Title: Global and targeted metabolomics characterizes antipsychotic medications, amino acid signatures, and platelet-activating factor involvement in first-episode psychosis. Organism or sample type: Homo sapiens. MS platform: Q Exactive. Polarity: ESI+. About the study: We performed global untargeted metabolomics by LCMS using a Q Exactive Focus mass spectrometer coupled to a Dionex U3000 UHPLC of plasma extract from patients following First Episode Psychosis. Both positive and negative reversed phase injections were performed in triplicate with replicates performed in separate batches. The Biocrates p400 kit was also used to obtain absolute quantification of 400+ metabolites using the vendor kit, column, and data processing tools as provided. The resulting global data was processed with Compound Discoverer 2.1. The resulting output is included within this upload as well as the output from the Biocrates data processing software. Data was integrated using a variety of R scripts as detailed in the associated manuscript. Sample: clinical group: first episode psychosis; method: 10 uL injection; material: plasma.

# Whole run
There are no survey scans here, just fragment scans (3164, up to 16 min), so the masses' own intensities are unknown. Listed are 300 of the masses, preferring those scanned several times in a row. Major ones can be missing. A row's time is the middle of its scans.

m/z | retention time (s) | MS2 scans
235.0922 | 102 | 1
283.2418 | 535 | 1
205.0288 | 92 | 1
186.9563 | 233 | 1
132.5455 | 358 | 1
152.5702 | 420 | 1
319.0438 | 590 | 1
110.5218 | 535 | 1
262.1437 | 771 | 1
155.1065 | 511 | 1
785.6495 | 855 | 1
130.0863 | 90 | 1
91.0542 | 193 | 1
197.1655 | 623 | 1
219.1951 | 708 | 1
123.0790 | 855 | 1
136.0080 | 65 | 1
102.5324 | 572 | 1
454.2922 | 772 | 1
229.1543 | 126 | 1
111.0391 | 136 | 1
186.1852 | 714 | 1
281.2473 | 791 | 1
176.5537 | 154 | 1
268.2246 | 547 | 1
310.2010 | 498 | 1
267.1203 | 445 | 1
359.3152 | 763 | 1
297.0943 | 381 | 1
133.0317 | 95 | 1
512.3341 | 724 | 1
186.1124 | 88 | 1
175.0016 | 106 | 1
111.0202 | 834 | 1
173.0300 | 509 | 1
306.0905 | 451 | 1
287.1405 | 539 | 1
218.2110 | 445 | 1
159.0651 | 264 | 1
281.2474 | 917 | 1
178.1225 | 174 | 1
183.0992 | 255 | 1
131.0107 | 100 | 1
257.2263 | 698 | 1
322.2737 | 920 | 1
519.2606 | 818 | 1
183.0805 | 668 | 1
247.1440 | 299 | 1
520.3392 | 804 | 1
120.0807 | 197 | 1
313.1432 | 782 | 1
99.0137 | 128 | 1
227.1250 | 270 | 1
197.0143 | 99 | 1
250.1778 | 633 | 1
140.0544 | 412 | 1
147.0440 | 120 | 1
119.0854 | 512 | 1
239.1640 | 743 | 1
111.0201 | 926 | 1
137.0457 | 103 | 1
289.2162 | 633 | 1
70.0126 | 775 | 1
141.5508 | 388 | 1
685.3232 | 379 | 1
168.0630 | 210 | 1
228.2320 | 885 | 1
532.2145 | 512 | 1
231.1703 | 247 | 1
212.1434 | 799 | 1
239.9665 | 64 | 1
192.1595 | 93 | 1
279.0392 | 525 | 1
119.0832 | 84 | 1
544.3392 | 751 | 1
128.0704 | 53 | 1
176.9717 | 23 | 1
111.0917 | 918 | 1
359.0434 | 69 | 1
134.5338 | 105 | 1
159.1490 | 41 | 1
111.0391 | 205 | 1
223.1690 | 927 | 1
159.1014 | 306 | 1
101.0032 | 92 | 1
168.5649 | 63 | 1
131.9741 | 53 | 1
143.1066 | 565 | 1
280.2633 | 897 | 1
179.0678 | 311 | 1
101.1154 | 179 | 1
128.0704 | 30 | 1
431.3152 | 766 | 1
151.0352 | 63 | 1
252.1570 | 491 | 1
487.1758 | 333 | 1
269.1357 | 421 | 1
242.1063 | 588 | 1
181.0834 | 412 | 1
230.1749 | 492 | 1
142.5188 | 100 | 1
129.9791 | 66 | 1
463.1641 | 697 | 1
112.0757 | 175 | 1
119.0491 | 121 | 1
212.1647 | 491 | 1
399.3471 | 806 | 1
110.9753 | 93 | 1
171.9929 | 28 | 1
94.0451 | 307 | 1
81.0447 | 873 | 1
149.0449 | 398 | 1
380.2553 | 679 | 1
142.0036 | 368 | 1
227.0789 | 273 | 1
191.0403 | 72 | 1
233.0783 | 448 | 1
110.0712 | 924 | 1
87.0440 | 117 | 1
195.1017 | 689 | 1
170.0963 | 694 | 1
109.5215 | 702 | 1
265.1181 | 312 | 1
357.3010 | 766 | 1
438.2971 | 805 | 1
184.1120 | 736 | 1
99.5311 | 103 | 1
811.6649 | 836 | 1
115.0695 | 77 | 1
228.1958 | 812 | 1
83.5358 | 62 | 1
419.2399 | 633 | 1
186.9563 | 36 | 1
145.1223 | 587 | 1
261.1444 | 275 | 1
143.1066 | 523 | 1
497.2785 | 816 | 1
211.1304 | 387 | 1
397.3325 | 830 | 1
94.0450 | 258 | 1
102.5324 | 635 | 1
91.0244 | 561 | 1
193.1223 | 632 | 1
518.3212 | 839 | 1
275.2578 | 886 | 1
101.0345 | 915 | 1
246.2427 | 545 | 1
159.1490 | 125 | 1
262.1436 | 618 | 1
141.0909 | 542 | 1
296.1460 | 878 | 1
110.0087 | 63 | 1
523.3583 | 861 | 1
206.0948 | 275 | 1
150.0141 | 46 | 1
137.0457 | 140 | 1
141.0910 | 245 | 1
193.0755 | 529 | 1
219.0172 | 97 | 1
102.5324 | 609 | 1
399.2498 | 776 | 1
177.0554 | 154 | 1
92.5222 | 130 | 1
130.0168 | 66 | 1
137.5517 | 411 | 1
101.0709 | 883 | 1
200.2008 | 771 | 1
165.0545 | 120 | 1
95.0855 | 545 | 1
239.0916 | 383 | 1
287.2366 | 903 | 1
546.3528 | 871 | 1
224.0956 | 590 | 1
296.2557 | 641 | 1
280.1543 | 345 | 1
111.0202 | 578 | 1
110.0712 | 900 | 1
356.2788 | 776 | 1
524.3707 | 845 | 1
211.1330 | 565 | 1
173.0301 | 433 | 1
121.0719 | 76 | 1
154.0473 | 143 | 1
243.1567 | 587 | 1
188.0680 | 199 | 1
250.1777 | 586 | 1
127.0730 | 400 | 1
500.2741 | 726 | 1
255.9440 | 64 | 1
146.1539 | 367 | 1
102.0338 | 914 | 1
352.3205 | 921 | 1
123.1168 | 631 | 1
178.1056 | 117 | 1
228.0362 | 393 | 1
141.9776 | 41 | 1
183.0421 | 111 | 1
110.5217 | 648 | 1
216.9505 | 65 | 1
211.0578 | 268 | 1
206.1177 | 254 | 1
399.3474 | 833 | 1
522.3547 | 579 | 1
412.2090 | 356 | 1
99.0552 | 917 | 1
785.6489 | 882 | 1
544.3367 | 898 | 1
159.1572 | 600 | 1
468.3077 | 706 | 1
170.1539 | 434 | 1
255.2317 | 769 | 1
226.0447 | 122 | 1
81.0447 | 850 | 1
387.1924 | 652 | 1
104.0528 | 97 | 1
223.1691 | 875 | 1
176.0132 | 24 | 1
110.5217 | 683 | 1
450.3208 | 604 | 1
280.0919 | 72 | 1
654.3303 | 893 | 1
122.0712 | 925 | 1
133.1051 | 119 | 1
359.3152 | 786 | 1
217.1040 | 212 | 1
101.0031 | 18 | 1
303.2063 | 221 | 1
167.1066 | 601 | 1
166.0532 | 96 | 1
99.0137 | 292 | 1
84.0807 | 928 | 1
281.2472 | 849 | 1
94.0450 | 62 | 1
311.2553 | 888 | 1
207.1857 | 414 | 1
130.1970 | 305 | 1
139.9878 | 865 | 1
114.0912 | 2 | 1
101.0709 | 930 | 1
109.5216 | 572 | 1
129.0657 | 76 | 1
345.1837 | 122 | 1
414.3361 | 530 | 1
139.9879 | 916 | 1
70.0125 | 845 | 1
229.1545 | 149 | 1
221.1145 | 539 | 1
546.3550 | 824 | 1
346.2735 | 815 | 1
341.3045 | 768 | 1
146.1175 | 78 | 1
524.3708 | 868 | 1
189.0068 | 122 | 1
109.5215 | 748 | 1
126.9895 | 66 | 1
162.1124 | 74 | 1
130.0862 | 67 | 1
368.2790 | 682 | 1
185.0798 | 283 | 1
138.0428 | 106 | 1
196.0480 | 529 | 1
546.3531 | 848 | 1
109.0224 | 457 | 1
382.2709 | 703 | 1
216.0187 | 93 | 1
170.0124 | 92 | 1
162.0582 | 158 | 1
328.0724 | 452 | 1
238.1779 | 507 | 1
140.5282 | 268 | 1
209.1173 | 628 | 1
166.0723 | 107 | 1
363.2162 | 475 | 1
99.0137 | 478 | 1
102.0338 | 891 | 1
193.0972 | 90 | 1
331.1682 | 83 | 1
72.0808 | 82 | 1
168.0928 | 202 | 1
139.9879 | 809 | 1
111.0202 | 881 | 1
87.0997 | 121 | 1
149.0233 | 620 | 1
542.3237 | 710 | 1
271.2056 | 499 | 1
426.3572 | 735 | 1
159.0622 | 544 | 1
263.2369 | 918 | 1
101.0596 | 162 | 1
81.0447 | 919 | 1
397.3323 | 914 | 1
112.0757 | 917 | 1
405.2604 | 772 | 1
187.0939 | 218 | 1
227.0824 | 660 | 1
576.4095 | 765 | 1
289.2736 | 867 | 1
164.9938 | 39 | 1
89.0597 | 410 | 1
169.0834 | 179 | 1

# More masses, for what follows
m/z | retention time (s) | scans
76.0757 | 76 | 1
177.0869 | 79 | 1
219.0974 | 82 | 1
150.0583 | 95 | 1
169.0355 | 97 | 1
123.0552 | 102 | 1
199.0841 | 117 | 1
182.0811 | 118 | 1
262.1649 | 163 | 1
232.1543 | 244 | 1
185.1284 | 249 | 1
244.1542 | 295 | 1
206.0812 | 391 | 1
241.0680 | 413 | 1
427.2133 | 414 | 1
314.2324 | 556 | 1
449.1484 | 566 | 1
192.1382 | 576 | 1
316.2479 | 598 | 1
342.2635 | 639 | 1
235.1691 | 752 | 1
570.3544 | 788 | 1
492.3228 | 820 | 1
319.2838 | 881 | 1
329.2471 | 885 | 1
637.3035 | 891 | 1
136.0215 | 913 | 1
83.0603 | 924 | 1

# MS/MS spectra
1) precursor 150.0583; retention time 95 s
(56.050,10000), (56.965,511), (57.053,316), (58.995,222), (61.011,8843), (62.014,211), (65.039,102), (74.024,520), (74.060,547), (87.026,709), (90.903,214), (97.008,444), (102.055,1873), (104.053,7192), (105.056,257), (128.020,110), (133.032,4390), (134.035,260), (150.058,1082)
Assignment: Assigned ions: 133.032 C5H9O2S+, 104.053 C4H10NS+, 61.011 C2H5S+, 56.050 C3H6N+. [M+H]+, C5H11NO2S, CSCCC(N)C(=O)O, Methionine [level 2]

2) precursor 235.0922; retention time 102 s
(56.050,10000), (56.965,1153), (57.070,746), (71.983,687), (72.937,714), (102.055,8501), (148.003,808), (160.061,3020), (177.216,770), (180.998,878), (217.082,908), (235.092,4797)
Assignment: Losses from the precursor: C2H5NO2 to 160.061. Fragment formulas: 102.055 C4H8NO2+, 56.050 C3H6N+. [M+H]+ of C8H14N2O6; best candidate, uncertain: Ethylenediaminetriacetic acid, O=C(O)CNCCN(CC(=O)O)CC(=O)O. Likely class: Carboxylic acids and derivatives.
Candidates for C8H14N2O6 [M+H]+, with the chance of each: Ethylenediaminetriacetic acid, O=C(O)CNCCN(CC(=O)O)CC(=O)O (0.63); none of these (0.37)

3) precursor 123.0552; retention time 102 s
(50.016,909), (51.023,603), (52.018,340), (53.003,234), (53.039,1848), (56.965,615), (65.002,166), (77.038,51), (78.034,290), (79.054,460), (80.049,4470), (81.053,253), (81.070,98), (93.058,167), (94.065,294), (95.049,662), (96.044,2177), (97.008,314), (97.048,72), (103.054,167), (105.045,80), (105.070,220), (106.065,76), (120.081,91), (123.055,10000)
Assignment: [M+H]+ of C6H6N2O. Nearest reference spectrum Nicotinamide, NC(=O)c1cccnc1; the fit is partial, so an isomer is as likely.

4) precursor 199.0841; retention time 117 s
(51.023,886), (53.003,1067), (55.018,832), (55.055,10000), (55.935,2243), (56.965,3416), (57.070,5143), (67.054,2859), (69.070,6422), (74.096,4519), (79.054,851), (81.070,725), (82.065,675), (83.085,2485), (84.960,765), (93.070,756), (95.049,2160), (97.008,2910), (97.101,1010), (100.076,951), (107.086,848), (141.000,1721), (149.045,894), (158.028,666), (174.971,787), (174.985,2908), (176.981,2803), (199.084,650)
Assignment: Likely cotinine, CN1C(=O)CCC1c1cccnc1 (C10H12N2O, [M+Na]+). Another ion of the same compound would help confirm this.

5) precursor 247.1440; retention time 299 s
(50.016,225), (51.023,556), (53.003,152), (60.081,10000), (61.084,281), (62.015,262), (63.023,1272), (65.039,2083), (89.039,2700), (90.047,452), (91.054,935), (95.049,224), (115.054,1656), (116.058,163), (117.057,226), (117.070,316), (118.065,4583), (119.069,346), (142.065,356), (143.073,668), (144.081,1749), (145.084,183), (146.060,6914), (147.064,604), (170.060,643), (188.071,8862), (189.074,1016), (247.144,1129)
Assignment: Fragment formulas: 188.071 C11H10NO2+, 146.060 C9H8NO+, 60.081 C3H10N+. Level 2: Hypaphorine | C14H19N2O2 | [M]+ | C[N+](C)(C)C(Cc1c[nH]c2ccccc12)C(=O)O

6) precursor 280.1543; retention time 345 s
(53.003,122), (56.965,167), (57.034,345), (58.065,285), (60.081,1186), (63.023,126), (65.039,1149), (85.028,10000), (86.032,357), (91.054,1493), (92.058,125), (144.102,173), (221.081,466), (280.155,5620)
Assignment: Assigned ions: 91.054 C7H7+, 85.028 C4H5O2+, 60.081 C3H10N+. Phenylacetyl-carnitine, C15H22NO4, [M]+, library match (level 2). SMILES C[N+](C)(C)CC(CC(=O)O)OC(=O)Cc1ccccc1 No standard was run, so an isomer is possible.

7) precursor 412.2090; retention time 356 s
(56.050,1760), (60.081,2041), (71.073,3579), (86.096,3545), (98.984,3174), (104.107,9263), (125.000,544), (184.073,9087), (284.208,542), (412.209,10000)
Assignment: Peaks explained: 184.073 C5H15NO4P+, 104.107 C5H14NO+, 98.984 H4O4P+, 86.096 C5H12N+. A weak lead: LPC 9:1;O, C17H34NO8P, [M+H]+.

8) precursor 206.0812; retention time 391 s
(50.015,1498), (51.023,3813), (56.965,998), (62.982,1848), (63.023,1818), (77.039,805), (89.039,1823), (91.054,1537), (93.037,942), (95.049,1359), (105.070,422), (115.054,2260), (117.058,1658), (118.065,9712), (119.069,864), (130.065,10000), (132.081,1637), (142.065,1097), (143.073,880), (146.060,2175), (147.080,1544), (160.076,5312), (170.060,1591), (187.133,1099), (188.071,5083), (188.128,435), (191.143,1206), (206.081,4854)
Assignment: Neutral losses: CH2O2 (formic acid (or H2O + CO)) to 160.076. Diagnostic: 130.065 indolylmethyl (quinolinium). [M+H]+ of C11H11NO3. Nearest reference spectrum Indolelactic acid, OC(Cc1c[nH]c2ccccc12)C(=O)O; the fit is partial, so an isomer is as likely.

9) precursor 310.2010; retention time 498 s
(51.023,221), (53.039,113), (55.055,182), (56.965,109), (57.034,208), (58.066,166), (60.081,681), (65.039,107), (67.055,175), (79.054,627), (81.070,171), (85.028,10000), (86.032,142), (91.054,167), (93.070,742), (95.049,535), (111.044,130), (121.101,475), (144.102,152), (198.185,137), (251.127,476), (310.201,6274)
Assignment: Assigned product ions: 93.070 C7H9+, 85.028 C4H5O2+, 79.054 C6H7+, 60.081 C3H10N+. Level 3: CAR 10:3 | C17H27NO4 | [M+H]+.

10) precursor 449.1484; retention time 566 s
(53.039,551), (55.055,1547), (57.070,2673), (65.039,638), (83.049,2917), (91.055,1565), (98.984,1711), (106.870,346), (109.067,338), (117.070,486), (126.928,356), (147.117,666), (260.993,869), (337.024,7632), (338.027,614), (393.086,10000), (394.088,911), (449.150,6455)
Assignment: Losses from the precursor: C4H8 to 393.086. [M+H]+ of C19H30O8P2; best candidate, uncertain: CC(C)(C)c1ccc(OP2(=O)OCC3(COP(=O)(O)OC3)CO2)c(C(C)(C)C)c1.
Candidates for C19H30O8P2 [M+H]+, with the chance of each: CC(C)(C)c1ccc(OP2(=O)OCC3(COP(=O)(O)OC3)CO2)c(C(C)(C)C)c1 (0.56); none of these (0.44)

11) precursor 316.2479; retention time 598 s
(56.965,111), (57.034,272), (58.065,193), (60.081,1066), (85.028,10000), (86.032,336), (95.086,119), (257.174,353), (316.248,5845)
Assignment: Fragments: 85.028 C4H5O2+, 60.081 C3H10N+. Lipid: CAR 10:0 (C17H33NO4, [M+H]+). The spectrum gives chain length, not branching or attachment site.

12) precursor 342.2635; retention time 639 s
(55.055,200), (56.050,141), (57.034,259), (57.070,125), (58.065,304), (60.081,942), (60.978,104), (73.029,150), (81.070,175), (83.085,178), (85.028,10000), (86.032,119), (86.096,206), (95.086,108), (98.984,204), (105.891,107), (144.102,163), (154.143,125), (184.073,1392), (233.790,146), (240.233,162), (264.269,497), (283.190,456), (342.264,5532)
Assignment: Fragment formulas: 85.028 C4H5O2+, 60.081 C3H10N+. Fragments are those of a acylcarnitine. Mass fits CAR 12:1, C19H35NO4, as [M+H]+.

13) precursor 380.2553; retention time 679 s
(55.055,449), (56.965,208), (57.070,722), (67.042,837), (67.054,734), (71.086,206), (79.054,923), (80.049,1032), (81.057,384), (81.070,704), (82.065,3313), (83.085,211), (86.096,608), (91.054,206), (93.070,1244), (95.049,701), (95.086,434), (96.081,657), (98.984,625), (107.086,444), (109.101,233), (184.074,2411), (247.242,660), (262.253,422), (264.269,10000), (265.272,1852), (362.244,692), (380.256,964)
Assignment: [M+H]+ of C18H38NO5P. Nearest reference: SPBP 18:1;O2; the fit is partial.

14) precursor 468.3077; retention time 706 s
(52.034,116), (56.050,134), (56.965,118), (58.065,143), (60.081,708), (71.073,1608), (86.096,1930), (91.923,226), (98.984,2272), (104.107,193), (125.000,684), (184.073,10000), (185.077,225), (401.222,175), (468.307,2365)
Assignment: Tentative: LPC 14:0 (C22H47NO7P, [M]+). Branching and the place of the chain on the backbone are not determined.

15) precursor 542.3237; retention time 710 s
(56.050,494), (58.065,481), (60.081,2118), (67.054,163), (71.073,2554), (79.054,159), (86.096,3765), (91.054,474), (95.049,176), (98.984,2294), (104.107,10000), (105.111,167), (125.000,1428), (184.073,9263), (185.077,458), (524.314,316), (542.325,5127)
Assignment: Assigned ions: 184.073 C5H15NO4P+, 125.000 C2H6O4P+, 104.107 C5H14NO+, 98.984 H4O4P+, 86.096 C5H12N+, 60.081 C3H10N+. [M+H]+ of LPC 20:5, C28H48NO7P (rule-based lipid annotation).

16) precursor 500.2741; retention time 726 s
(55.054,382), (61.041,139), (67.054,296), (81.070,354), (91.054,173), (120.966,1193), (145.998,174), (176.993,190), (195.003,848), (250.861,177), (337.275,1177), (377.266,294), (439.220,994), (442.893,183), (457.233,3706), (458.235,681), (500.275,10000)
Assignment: Assigned ions: 457.233 C21H39NaO7P+, 337.275 C21H37O3+. A weak lead: LPE 18:2, C23H44NO7P, [M+Na]+.

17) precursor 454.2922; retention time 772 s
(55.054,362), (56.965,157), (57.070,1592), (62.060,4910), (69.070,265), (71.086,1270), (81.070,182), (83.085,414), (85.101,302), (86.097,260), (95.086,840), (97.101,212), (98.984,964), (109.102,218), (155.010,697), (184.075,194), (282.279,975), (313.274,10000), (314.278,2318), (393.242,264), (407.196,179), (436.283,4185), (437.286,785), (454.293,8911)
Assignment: Assigned product ions: 436.283 C21H43NO6P+, 313.274 C19H37O3+, 282.279 C18H36NO+, 71.086 C5H11+, 62.060 C2H8NO+, 57.070 C4H9+. Lipid: LPE 16:0 (C21H44NO7P, [M+H]+). Branching and the place of the chain on the backbone are not determined.

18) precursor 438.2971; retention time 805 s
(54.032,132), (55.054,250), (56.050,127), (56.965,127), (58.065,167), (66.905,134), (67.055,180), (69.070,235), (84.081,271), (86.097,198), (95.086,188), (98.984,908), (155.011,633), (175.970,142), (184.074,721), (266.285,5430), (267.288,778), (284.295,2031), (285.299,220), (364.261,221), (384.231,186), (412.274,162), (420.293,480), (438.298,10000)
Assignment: Peaks explained: 284.295 C18H38NO+, 266.285 C18H36N+. Level 3: C21H44NO6P | [M+H]+ | LPE O-16:1 or isomer. The chain is known only by its carbons and double bonds.

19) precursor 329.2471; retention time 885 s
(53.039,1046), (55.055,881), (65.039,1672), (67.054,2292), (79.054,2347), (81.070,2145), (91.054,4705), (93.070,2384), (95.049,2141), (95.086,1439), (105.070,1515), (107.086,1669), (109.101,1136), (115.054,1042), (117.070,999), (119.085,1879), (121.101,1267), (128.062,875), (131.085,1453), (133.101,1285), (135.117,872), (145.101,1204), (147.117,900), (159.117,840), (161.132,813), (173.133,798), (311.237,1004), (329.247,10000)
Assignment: Peaks explained: 93.070 C7H9+, 91.054 C7H7+, 79.054 C6H7+, 67.054 C5H7+. [M+H]+ of FA 22:6, C22H32O2; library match, given at the level the spectrum supports. Double-bond position and branching are not determined.

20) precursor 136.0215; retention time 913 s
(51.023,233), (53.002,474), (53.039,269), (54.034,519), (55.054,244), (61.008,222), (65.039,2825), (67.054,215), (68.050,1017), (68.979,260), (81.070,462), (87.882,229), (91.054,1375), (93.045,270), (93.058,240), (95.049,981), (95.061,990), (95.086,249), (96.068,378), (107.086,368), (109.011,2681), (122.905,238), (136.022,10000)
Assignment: Losses from the precursor: HCN to 109.011. Fragment formulas: 109.011 C6H5S+, 68.979 C3HS+, 65.039 C5H5+, 54.034 C3H4N+, 51.023 C4H3+. [M+H]+ of C7H5NS; best candidate, uncertain: Benzothiazole, c1ccc2scnc2c1.

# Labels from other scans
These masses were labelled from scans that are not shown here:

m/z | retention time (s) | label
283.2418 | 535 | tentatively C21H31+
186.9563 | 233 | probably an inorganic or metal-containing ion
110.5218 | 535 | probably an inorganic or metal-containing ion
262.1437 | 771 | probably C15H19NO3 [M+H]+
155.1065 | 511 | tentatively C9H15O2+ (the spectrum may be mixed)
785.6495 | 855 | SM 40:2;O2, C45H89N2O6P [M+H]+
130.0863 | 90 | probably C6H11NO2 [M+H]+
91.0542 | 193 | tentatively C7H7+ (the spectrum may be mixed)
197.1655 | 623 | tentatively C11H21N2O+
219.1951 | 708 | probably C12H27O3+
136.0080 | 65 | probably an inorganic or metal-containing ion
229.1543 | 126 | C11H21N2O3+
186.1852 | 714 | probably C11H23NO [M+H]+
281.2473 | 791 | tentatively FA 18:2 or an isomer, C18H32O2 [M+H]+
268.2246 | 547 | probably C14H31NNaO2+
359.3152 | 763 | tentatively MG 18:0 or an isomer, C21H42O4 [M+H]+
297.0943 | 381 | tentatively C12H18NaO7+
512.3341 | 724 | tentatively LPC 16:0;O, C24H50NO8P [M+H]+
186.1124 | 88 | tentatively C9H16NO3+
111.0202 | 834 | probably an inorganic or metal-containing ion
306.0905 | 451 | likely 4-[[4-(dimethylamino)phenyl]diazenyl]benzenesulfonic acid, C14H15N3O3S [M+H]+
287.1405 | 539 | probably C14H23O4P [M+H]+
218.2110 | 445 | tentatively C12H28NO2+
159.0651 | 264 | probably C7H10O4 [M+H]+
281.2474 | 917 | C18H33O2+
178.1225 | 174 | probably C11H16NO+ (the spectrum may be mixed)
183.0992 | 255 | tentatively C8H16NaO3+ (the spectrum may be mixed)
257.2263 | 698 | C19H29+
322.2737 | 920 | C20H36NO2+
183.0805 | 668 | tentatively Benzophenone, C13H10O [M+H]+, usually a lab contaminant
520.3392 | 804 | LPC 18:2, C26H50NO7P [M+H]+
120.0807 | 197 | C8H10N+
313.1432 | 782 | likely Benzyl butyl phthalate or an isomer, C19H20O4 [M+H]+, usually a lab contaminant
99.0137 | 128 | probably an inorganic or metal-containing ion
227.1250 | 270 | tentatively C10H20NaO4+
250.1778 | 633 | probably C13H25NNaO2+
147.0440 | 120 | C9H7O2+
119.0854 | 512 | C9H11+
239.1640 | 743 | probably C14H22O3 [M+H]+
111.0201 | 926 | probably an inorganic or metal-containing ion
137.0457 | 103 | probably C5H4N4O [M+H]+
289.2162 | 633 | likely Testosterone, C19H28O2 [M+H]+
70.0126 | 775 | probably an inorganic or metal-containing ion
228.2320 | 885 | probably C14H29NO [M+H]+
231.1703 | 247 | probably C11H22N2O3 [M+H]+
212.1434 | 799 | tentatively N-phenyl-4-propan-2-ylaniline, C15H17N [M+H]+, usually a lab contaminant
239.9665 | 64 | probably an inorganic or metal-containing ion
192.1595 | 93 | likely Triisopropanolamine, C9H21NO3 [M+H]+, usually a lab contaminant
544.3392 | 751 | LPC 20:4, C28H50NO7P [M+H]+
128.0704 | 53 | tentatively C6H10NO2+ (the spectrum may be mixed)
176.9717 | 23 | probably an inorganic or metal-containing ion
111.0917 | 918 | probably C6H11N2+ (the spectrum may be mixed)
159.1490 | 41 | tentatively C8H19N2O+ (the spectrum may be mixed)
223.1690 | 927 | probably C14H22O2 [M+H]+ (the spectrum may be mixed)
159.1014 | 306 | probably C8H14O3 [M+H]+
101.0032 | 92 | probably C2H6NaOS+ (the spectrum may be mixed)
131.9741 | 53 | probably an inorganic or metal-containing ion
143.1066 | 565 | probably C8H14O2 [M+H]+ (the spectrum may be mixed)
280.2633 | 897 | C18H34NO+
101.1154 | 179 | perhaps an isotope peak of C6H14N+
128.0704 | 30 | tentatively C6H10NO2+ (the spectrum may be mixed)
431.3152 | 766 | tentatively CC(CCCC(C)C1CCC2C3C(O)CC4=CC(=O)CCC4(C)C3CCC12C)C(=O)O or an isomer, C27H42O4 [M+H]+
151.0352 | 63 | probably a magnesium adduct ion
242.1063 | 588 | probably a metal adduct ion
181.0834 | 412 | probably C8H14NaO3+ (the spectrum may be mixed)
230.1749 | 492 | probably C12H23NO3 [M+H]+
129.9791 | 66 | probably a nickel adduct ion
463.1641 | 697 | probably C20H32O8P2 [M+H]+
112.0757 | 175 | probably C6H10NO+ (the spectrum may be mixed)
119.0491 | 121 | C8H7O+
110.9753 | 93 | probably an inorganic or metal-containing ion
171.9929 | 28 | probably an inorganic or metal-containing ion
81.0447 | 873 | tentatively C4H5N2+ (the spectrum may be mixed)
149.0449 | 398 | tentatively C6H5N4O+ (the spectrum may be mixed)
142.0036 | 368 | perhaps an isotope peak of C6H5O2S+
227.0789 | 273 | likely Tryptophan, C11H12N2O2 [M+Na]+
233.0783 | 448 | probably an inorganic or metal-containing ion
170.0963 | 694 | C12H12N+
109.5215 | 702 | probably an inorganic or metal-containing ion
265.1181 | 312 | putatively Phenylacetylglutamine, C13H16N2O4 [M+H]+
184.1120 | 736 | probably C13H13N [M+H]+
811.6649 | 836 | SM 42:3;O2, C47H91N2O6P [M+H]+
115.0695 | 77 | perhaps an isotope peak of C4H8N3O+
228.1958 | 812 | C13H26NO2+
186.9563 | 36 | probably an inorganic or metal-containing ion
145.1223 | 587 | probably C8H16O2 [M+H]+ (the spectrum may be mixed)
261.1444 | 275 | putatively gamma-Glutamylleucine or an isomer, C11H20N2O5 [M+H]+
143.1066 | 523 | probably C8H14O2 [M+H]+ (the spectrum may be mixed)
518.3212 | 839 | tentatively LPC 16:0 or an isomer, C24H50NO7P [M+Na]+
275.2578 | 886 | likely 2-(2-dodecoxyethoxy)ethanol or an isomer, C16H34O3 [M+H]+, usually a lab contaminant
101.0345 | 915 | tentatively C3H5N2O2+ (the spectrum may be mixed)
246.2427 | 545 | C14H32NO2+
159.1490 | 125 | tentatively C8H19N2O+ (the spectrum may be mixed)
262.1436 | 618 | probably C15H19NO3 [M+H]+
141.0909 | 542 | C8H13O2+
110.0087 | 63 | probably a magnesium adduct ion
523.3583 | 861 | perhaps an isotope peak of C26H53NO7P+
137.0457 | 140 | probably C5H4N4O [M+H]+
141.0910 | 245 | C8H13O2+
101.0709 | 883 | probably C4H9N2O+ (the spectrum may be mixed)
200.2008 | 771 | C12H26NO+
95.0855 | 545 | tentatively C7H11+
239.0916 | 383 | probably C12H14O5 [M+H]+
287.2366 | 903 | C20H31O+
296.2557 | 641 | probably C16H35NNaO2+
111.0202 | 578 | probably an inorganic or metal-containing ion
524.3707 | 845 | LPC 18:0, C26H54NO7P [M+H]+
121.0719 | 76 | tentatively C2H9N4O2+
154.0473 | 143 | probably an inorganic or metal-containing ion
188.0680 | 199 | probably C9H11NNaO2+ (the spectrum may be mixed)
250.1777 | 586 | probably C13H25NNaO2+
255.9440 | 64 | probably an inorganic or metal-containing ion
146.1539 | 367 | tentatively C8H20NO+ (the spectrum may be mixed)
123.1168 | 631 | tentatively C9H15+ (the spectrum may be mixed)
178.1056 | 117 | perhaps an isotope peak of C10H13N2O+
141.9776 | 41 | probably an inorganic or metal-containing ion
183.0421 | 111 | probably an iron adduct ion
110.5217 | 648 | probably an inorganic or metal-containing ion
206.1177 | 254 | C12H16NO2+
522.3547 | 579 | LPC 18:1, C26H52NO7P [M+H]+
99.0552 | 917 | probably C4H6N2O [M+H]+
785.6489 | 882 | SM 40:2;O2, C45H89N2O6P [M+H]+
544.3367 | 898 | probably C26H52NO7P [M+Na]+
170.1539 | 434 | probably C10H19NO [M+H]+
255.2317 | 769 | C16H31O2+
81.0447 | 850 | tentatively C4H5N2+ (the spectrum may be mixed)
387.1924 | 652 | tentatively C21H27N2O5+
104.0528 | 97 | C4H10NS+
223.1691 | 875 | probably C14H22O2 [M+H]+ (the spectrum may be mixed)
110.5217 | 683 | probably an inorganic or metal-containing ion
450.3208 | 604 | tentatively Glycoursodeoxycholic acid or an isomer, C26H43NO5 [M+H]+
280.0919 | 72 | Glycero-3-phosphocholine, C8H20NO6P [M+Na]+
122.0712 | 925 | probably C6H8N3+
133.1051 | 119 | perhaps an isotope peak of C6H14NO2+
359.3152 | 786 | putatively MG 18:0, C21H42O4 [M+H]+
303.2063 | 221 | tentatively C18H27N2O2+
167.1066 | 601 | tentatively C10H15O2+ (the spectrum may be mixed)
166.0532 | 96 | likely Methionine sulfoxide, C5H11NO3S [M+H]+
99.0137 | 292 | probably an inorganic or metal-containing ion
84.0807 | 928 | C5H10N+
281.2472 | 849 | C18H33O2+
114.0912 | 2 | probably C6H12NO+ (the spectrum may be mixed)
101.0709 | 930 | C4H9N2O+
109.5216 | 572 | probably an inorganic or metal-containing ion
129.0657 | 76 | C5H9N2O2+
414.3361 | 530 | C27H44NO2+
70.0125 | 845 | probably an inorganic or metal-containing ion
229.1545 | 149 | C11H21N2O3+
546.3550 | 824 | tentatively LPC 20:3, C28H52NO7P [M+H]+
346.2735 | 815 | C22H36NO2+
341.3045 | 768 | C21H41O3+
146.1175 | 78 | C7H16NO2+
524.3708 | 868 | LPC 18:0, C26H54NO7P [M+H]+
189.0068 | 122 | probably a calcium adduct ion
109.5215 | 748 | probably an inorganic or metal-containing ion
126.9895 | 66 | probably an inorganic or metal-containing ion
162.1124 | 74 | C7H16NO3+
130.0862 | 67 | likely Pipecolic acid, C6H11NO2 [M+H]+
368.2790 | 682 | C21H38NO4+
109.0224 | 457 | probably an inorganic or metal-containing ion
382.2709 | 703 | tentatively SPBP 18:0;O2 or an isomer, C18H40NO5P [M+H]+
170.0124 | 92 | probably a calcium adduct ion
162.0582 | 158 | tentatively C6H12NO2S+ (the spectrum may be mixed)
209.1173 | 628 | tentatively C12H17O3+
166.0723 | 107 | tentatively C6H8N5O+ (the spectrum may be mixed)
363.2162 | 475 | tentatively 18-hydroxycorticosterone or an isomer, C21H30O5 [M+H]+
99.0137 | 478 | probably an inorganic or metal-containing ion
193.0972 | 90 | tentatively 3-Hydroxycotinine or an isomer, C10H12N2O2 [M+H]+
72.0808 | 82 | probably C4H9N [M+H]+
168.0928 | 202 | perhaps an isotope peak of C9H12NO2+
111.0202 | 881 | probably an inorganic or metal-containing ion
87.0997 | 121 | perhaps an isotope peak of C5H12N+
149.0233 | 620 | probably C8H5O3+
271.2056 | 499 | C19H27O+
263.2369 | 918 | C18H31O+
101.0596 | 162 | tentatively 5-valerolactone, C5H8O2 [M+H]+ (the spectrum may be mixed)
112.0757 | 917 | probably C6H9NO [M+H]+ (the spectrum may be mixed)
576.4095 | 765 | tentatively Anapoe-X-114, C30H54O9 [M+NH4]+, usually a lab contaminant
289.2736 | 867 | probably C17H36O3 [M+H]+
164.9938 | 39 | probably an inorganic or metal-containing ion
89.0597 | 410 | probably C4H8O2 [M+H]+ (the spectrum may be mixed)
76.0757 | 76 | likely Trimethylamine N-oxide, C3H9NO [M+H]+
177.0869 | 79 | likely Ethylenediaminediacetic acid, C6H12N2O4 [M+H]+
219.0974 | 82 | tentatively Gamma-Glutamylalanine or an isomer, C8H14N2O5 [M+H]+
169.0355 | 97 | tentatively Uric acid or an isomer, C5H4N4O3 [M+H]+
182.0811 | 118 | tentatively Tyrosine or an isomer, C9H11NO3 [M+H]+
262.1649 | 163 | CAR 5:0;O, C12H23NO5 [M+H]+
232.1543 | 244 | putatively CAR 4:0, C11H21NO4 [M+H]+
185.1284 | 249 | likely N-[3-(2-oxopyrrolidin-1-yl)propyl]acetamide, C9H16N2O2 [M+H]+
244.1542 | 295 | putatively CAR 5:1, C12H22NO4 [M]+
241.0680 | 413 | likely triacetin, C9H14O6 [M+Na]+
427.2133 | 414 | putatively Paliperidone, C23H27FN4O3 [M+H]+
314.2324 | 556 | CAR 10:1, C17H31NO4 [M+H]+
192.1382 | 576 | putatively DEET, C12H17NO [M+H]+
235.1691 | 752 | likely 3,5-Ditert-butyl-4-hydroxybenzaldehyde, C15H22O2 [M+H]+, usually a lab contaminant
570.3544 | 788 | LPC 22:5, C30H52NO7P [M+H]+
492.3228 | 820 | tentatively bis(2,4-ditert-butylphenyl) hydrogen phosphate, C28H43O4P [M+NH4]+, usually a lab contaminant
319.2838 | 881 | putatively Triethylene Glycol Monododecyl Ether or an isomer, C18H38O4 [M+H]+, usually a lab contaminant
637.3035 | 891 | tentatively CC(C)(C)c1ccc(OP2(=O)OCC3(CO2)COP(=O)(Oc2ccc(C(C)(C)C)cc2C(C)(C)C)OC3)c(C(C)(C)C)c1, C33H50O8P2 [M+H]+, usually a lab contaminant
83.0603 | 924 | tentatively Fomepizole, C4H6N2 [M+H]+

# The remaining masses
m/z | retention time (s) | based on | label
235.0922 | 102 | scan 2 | tentatively Ethylenediaminetriacetic acid, C8H14N2O6 [M+H]+
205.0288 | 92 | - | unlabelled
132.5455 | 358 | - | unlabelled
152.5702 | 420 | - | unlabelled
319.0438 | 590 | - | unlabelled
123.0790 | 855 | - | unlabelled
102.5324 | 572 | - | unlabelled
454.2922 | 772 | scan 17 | LPE 16:0, C21H44NO7P [M+H]+
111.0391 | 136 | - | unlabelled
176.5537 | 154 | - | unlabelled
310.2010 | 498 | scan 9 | CAR 10:3, C17H27NO4 [M+H]+
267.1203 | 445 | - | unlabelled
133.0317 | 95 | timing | probably [M+H-NH3]+ of the molecule that gives 150.0583 (putatively Methionine)
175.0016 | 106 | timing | probably [M+K]+ of the molecule that gives 137.0457 (C5H4N4O)
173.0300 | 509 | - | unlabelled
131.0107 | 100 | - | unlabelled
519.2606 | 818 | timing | probably [M+2Na-H]+ of the molecule that gives 492.3228 (C28H43O4P), usually a lab contaminant
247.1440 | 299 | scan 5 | putatively Hypaphorine, C14H19N2O2 [M]+
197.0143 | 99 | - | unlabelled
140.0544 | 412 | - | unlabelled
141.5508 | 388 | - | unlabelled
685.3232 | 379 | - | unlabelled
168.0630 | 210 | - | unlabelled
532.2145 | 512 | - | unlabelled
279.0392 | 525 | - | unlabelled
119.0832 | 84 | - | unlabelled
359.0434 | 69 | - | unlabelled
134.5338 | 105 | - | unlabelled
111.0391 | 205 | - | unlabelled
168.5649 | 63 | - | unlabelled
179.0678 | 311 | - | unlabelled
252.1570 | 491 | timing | probably [M+Na]+ of the molecule that gives 230.1749 (C12H23NO3)
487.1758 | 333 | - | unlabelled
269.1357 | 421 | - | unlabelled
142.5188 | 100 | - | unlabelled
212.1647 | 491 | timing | probably [M+H-H2O]+ of the molecule that gives 230.1749 (C12H23NO3)
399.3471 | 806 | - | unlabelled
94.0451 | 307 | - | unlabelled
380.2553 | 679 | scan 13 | tentatively SPBP 18:1;O2 or an isomer, C18H38NO5P [M+H]+
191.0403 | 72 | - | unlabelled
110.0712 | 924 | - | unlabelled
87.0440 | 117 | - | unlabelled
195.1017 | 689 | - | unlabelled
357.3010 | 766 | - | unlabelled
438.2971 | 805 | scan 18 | tentatively LPE O-16:1 or an isomer, C21H44NO6P [M+H]+
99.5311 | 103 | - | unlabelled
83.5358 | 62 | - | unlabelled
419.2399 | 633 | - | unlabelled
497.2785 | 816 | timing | probably [M+Na]+ of the molecule that gives 492.3228 (C28H43O4P), usually a lab contaminant
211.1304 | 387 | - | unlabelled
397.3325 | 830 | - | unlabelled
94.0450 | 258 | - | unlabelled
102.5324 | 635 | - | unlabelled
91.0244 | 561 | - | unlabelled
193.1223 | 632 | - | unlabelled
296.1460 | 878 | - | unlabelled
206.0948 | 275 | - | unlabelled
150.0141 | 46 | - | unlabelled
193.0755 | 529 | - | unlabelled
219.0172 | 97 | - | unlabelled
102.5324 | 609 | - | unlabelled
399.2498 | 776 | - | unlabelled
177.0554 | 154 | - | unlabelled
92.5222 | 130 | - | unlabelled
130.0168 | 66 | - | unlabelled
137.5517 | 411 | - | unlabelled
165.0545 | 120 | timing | probably [M+H-NH3]+ of the molecule that gives 182.0811 (tentatively Tyrosine or an isomer)
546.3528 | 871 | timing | probably [M+Na]+ of the molecule that gives 524.3708 (LPC 18:0)
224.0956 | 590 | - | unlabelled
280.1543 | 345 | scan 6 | putatively Phenylacetyl-carnitine, C15H22NO4 [M]+
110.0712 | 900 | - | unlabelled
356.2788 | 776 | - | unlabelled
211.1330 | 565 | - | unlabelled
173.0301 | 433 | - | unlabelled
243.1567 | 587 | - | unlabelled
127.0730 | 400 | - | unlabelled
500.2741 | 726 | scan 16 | tentatively LPE 18:2, C23H44NO7P [M+Na]+
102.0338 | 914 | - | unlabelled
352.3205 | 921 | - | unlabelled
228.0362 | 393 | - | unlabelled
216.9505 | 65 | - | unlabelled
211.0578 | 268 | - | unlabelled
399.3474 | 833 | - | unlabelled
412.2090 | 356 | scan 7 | tentatively LPC 9:1;O, C17H34NO8P [M+H]+
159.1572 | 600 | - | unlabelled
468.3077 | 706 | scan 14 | tentatively LPC 14:0 or an isomer, C22H47NO7P [M]+
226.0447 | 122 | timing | probably [M+2Na-H]+ of the molecule that gives 182.0811 (tentatively Tyrosine or an isomer)
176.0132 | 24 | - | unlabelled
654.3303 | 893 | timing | probably [M+NH4]+ of the molecule that gives 637.3035 (C33H50O8P2), usually a lab contaminant
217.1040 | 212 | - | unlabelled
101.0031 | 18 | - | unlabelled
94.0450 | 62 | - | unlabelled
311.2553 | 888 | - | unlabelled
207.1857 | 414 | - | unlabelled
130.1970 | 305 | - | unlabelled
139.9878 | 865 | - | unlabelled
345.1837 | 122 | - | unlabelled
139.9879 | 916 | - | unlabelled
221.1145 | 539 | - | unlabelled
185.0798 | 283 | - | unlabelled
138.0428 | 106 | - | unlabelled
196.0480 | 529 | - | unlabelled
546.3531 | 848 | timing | probably [M+Na]+ of the molecule that gives 524.3707 (LPC 18:0)
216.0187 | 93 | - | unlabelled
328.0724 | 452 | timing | probably [M+Na]+ of the molecule that gives 306.0905 (C14H15N3O3S)
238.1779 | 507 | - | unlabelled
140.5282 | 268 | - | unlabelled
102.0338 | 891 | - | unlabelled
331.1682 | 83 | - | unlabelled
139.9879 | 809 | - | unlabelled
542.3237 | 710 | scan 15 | LPC 20:5, C28H48NO7P [M+H]+
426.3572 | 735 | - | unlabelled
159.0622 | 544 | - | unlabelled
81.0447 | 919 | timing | probably [M+H-H2O]+ of the molecule that gives 99.0552 (C4H6N2O)
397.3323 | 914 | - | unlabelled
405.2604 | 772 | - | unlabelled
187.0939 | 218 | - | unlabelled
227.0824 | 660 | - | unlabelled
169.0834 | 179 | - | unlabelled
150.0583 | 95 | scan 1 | putatively Methionine, C5H11NO2S [M+H]+
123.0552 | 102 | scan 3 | tentatively Nicotinamide or an isomer, C6H6N2O [M+H]+
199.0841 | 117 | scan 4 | likely cotinine, C10H12N2O [M+Na]+
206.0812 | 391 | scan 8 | tentatively Indolelactic acid or an isomer, C11H11NO3 [M+H]+
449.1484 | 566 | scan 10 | tentatively CC(C)(C)c1ccc(OP2(=O)OCC3(COP(=O)(O)OC3)CO2)c(C(C)(C)C)c1, C19H30O8P2 [M+H]+, usually a lab contaminant
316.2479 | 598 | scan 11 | CAR 10:0, C17H33NO4 [M+H]+
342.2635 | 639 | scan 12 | CAR 12:1, C19H35NO4 [M+H]+
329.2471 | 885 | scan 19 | putatively FA 22:6, C22H32O2 [M+H]+
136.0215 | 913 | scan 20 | tentatively Benzothiazole, C7H5NS [M+H]+, usually a lab contaminant

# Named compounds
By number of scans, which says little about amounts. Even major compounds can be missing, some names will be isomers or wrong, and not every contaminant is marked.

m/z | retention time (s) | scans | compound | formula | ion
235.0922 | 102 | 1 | tentatively Ethylenediaminetriacetic acid | C8H14N2O6 | [M+H]+
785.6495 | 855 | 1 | SM 40:2;O2 | C45H89N2O6P | [M+H]+
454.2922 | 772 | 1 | LPE 16:0 | C21H44NO7P | [M+H]+
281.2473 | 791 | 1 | tentatively FA 18:2 or an isomer | C18H32O2 | [M+H]+
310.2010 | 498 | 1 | CAR 10:3 | C17H27NO4 | [M+H]+
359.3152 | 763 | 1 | tentatively MG 18:0 or an isomer | C21H42O4 | [M+H]+
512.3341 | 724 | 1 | tentatively LPC 16:0;O | C24H50NO8P | [M+H]+
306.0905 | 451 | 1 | likely 4-[[4-(dimethylamino)phenyl]diazenyl]benzenesulfonic acid | C14H15N3O3S | [M+H]+
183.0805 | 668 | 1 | tentatively Benzophenone, usually a lab contaminant | C13H10O | [M+H]+
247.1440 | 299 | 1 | putatively Hypaphorine | C14H19N2O2 | [M]+
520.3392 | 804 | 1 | LPC 18:2 | C26H50NO7P | [M+H]+
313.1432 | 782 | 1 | likely Benzyl butyl phthalate or an isomer, usually a lab contaminant | C19H20O4 | [M+H]+
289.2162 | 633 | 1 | likely Testosterone | C19H28O2 | [M+H]+
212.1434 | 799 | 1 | tentatively N-phenyl-4-propan-2-ylaniline, usually a lab contaminant | C15H17N | [M+H]+
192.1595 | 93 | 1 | likely Triisopropanolamine, usually a lab contaminant | C9H21NO3 | [M+H]+
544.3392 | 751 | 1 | LPC 20:4 | C28H50NO7P | [M+H]+
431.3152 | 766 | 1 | tentatively CC(CCCC(C)C1CCC2C3C(O)CC4=CC(=O)CCC4(C)C3CCC12C)C(=O)O or an isomer | C27H42O4 | [M+H]+
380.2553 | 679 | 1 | tentatively SPBP 18:1;O2 or an isomer | C18H38NO5P | [M+H]+
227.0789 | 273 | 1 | likely Tryptophan | C11H12N2O2 | [M+Na]+
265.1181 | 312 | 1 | putatively Phenylacetylglutamine | C13H16N2O4 | [M+H]+
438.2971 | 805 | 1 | tentatively LPE O-16:1 or an isomer | C21H44NO6P | [M+H]+
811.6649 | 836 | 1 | SM 42:3;O2 | C47H91N2O6P | [M+H]+
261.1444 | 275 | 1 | putatively gamma-Glutamylleucine or an isomer | C11H20N2O5 | [M+H]+
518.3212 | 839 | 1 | tentatively LPC 16:0 or an isomer | C24H50NO7P | [M+Na]+
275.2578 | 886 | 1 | likely 2-(2-dodecoxyethoxy)ethanol or an isomer, usually a lab contaminant | C16H34O3 | [M+H]+
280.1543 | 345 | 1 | putatively Phenylacetyl-carnitine | C15H22NO4 | [M]+
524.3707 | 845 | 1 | LPC 18:0 | C26H54NO7P | [M+H]+
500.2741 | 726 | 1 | tentatively LPE 18:2 | C23H44NO7P | [M+Na]+
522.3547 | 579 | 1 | LPC 18:1 | C26H52NO7P | [M+H]+
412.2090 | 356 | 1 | tentatively LPC 9:1;O | C17H34NO8P | [M+H]+
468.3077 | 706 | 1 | tentatively LPC 14:0 or an isomer | C22H47NO7P | [M]+
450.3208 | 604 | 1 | tentatively Glycoursodeoxycholic acid or an isomer | C26H43NO5 | [M+H]+
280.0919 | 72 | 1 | Glycero-3-phosphocholine | C8H20NO6P | [M+Na]+
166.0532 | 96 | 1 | likely Methionine sulfoxide | C5H11NO3S | [M+H]+
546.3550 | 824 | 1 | tentatively LPC 20:3 | C28H52NO7P | [M+H]+
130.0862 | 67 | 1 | likely Pipecolic acid | C6H11NO2 | [M+H]+
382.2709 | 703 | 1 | tentatively SPBP 18:0;O2 or an isomer | C18H40NO5P | [M+H]+
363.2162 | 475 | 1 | tentatively 18-hydroxycorticosterone or an isomer | C21H30O5 | [M+H]+
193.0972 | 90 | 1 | tentatively 3-Hydroxycotinine or an isomer | C10H12N2O2 | [M+H]+
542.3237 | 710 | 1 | LPC 20:5 | C28H48NO7P | [M+H]+
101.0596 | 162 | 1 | tentatively 5-valerolactone (the spectrum may be mixed) | C5H8O2 | [M+H]+
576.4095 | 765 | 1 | tentatively Anapoe-X-114, usually a lab contaminant | C30H54O9 | [M+NH4]+
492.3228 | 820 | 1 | tentatively bis(2,4-ditert-butylphenyl) hydrogen phosphate, usually a lab contaminant | C28H43O4P | [M+NH4]+
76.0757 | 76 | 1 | likely Trimethylamine N-oxide | C3H9NO | [M+H]+
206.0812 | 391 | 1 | tentatively Indolelactic acid or an isomer | C11H11NO3 | [M+H]+
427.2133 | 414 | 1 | putatively Paliperidone | C23H27FN4O3 | [M+H]+
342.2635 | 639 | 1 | CAR 12:1 | C19H35NO4 | [M+H]+
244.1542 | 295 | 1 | putatively CAR 5:1 | C12H22NO4 | [M]+
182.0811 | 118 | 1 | tentatively Tyrosine or an isomer | C9H11NO3 | [M+H]+
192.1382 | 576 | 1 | putatively DEET | C12H17NO | [M+H]+
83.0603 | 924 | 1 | tentatively Fomepizole | C4H6N2 | [M+H]+
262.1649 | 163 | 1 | CAR 5:0;O | C12H23NO5 | [M+H]+
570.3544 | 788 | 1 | LPC 22:5 | C30H52NO7P | [M+H]+
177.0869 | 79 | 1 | likely Ethylenediaminediacetic acid | C6H12N2O4 | [M+H]+
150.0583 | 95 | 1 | putatively Methionine | C5H11NO2S | [M+H]+
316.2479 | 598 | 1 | CAR 10:0 | C17H33NO4 | [M+H]+
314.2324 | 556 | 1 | CAR 10:1 | C17H31NO4 | [M+H]+
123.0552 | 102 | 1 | tentatively Nicotinamide or an isomer | C6H6N2O | [M+H]+
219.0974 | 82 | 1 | tentatively Gamma-Glutamylalanine or an isomer | C8H14N2O5 | [M+H]+
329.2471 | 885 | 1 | putatively FA 22:6 | C22H32O2 | [M+H]+
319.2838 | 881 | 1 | putatively Triethylene Glycol Monododecyl Ether or an isomer, usually a lab contaminant | C18H38O4 | [M+H]+
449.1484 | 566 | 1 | tentatively CC(C)(C)c1ccc(OP2(=O)OCC3(COP(=O)(O)OC3)CO2)c(C(C)(C)C)c1, usually a lab contaminant | C19H30O8P2 | [M+H]+
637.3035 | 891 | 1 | tentatively CC(C)(C)c1ccc(OP2(=O)OCC3(CO2)COP(=O)(Oc2ccc(C(C)(C)C)cc2C(C)(C)C)OC3)c(C(C)(C)C)c1, usually a lab contaminant | C33H50O8P2 | [M+H]+
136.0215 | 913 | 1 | tentatively Benzothiazole, usually a lab contaminant | C7H5NS | [M+H]+
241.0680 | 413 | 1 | likely triacetin | C9H14O6 | [M+Na]+
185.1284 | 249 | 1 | likely N-[3-(2-oxopyrrolidin-1-yl)propyl]acetamide | C9H16N2O2 | [M+H]+
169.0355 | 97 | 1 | tentatively Uric acid or an isomer | C5H4N4O3 | [M+H]+
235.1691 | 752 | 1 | likely 3,5-Ditert-butyl-4-hydroxybenzaldehyde, usually a lab contaminant | C15H22O2 | [M+H]+
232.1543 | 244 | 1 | putatively CAR 4:0 | C11H21NO4 | [M+H]+
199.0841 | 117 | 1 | likely cotinine | C10H12N2O | [M+Na]+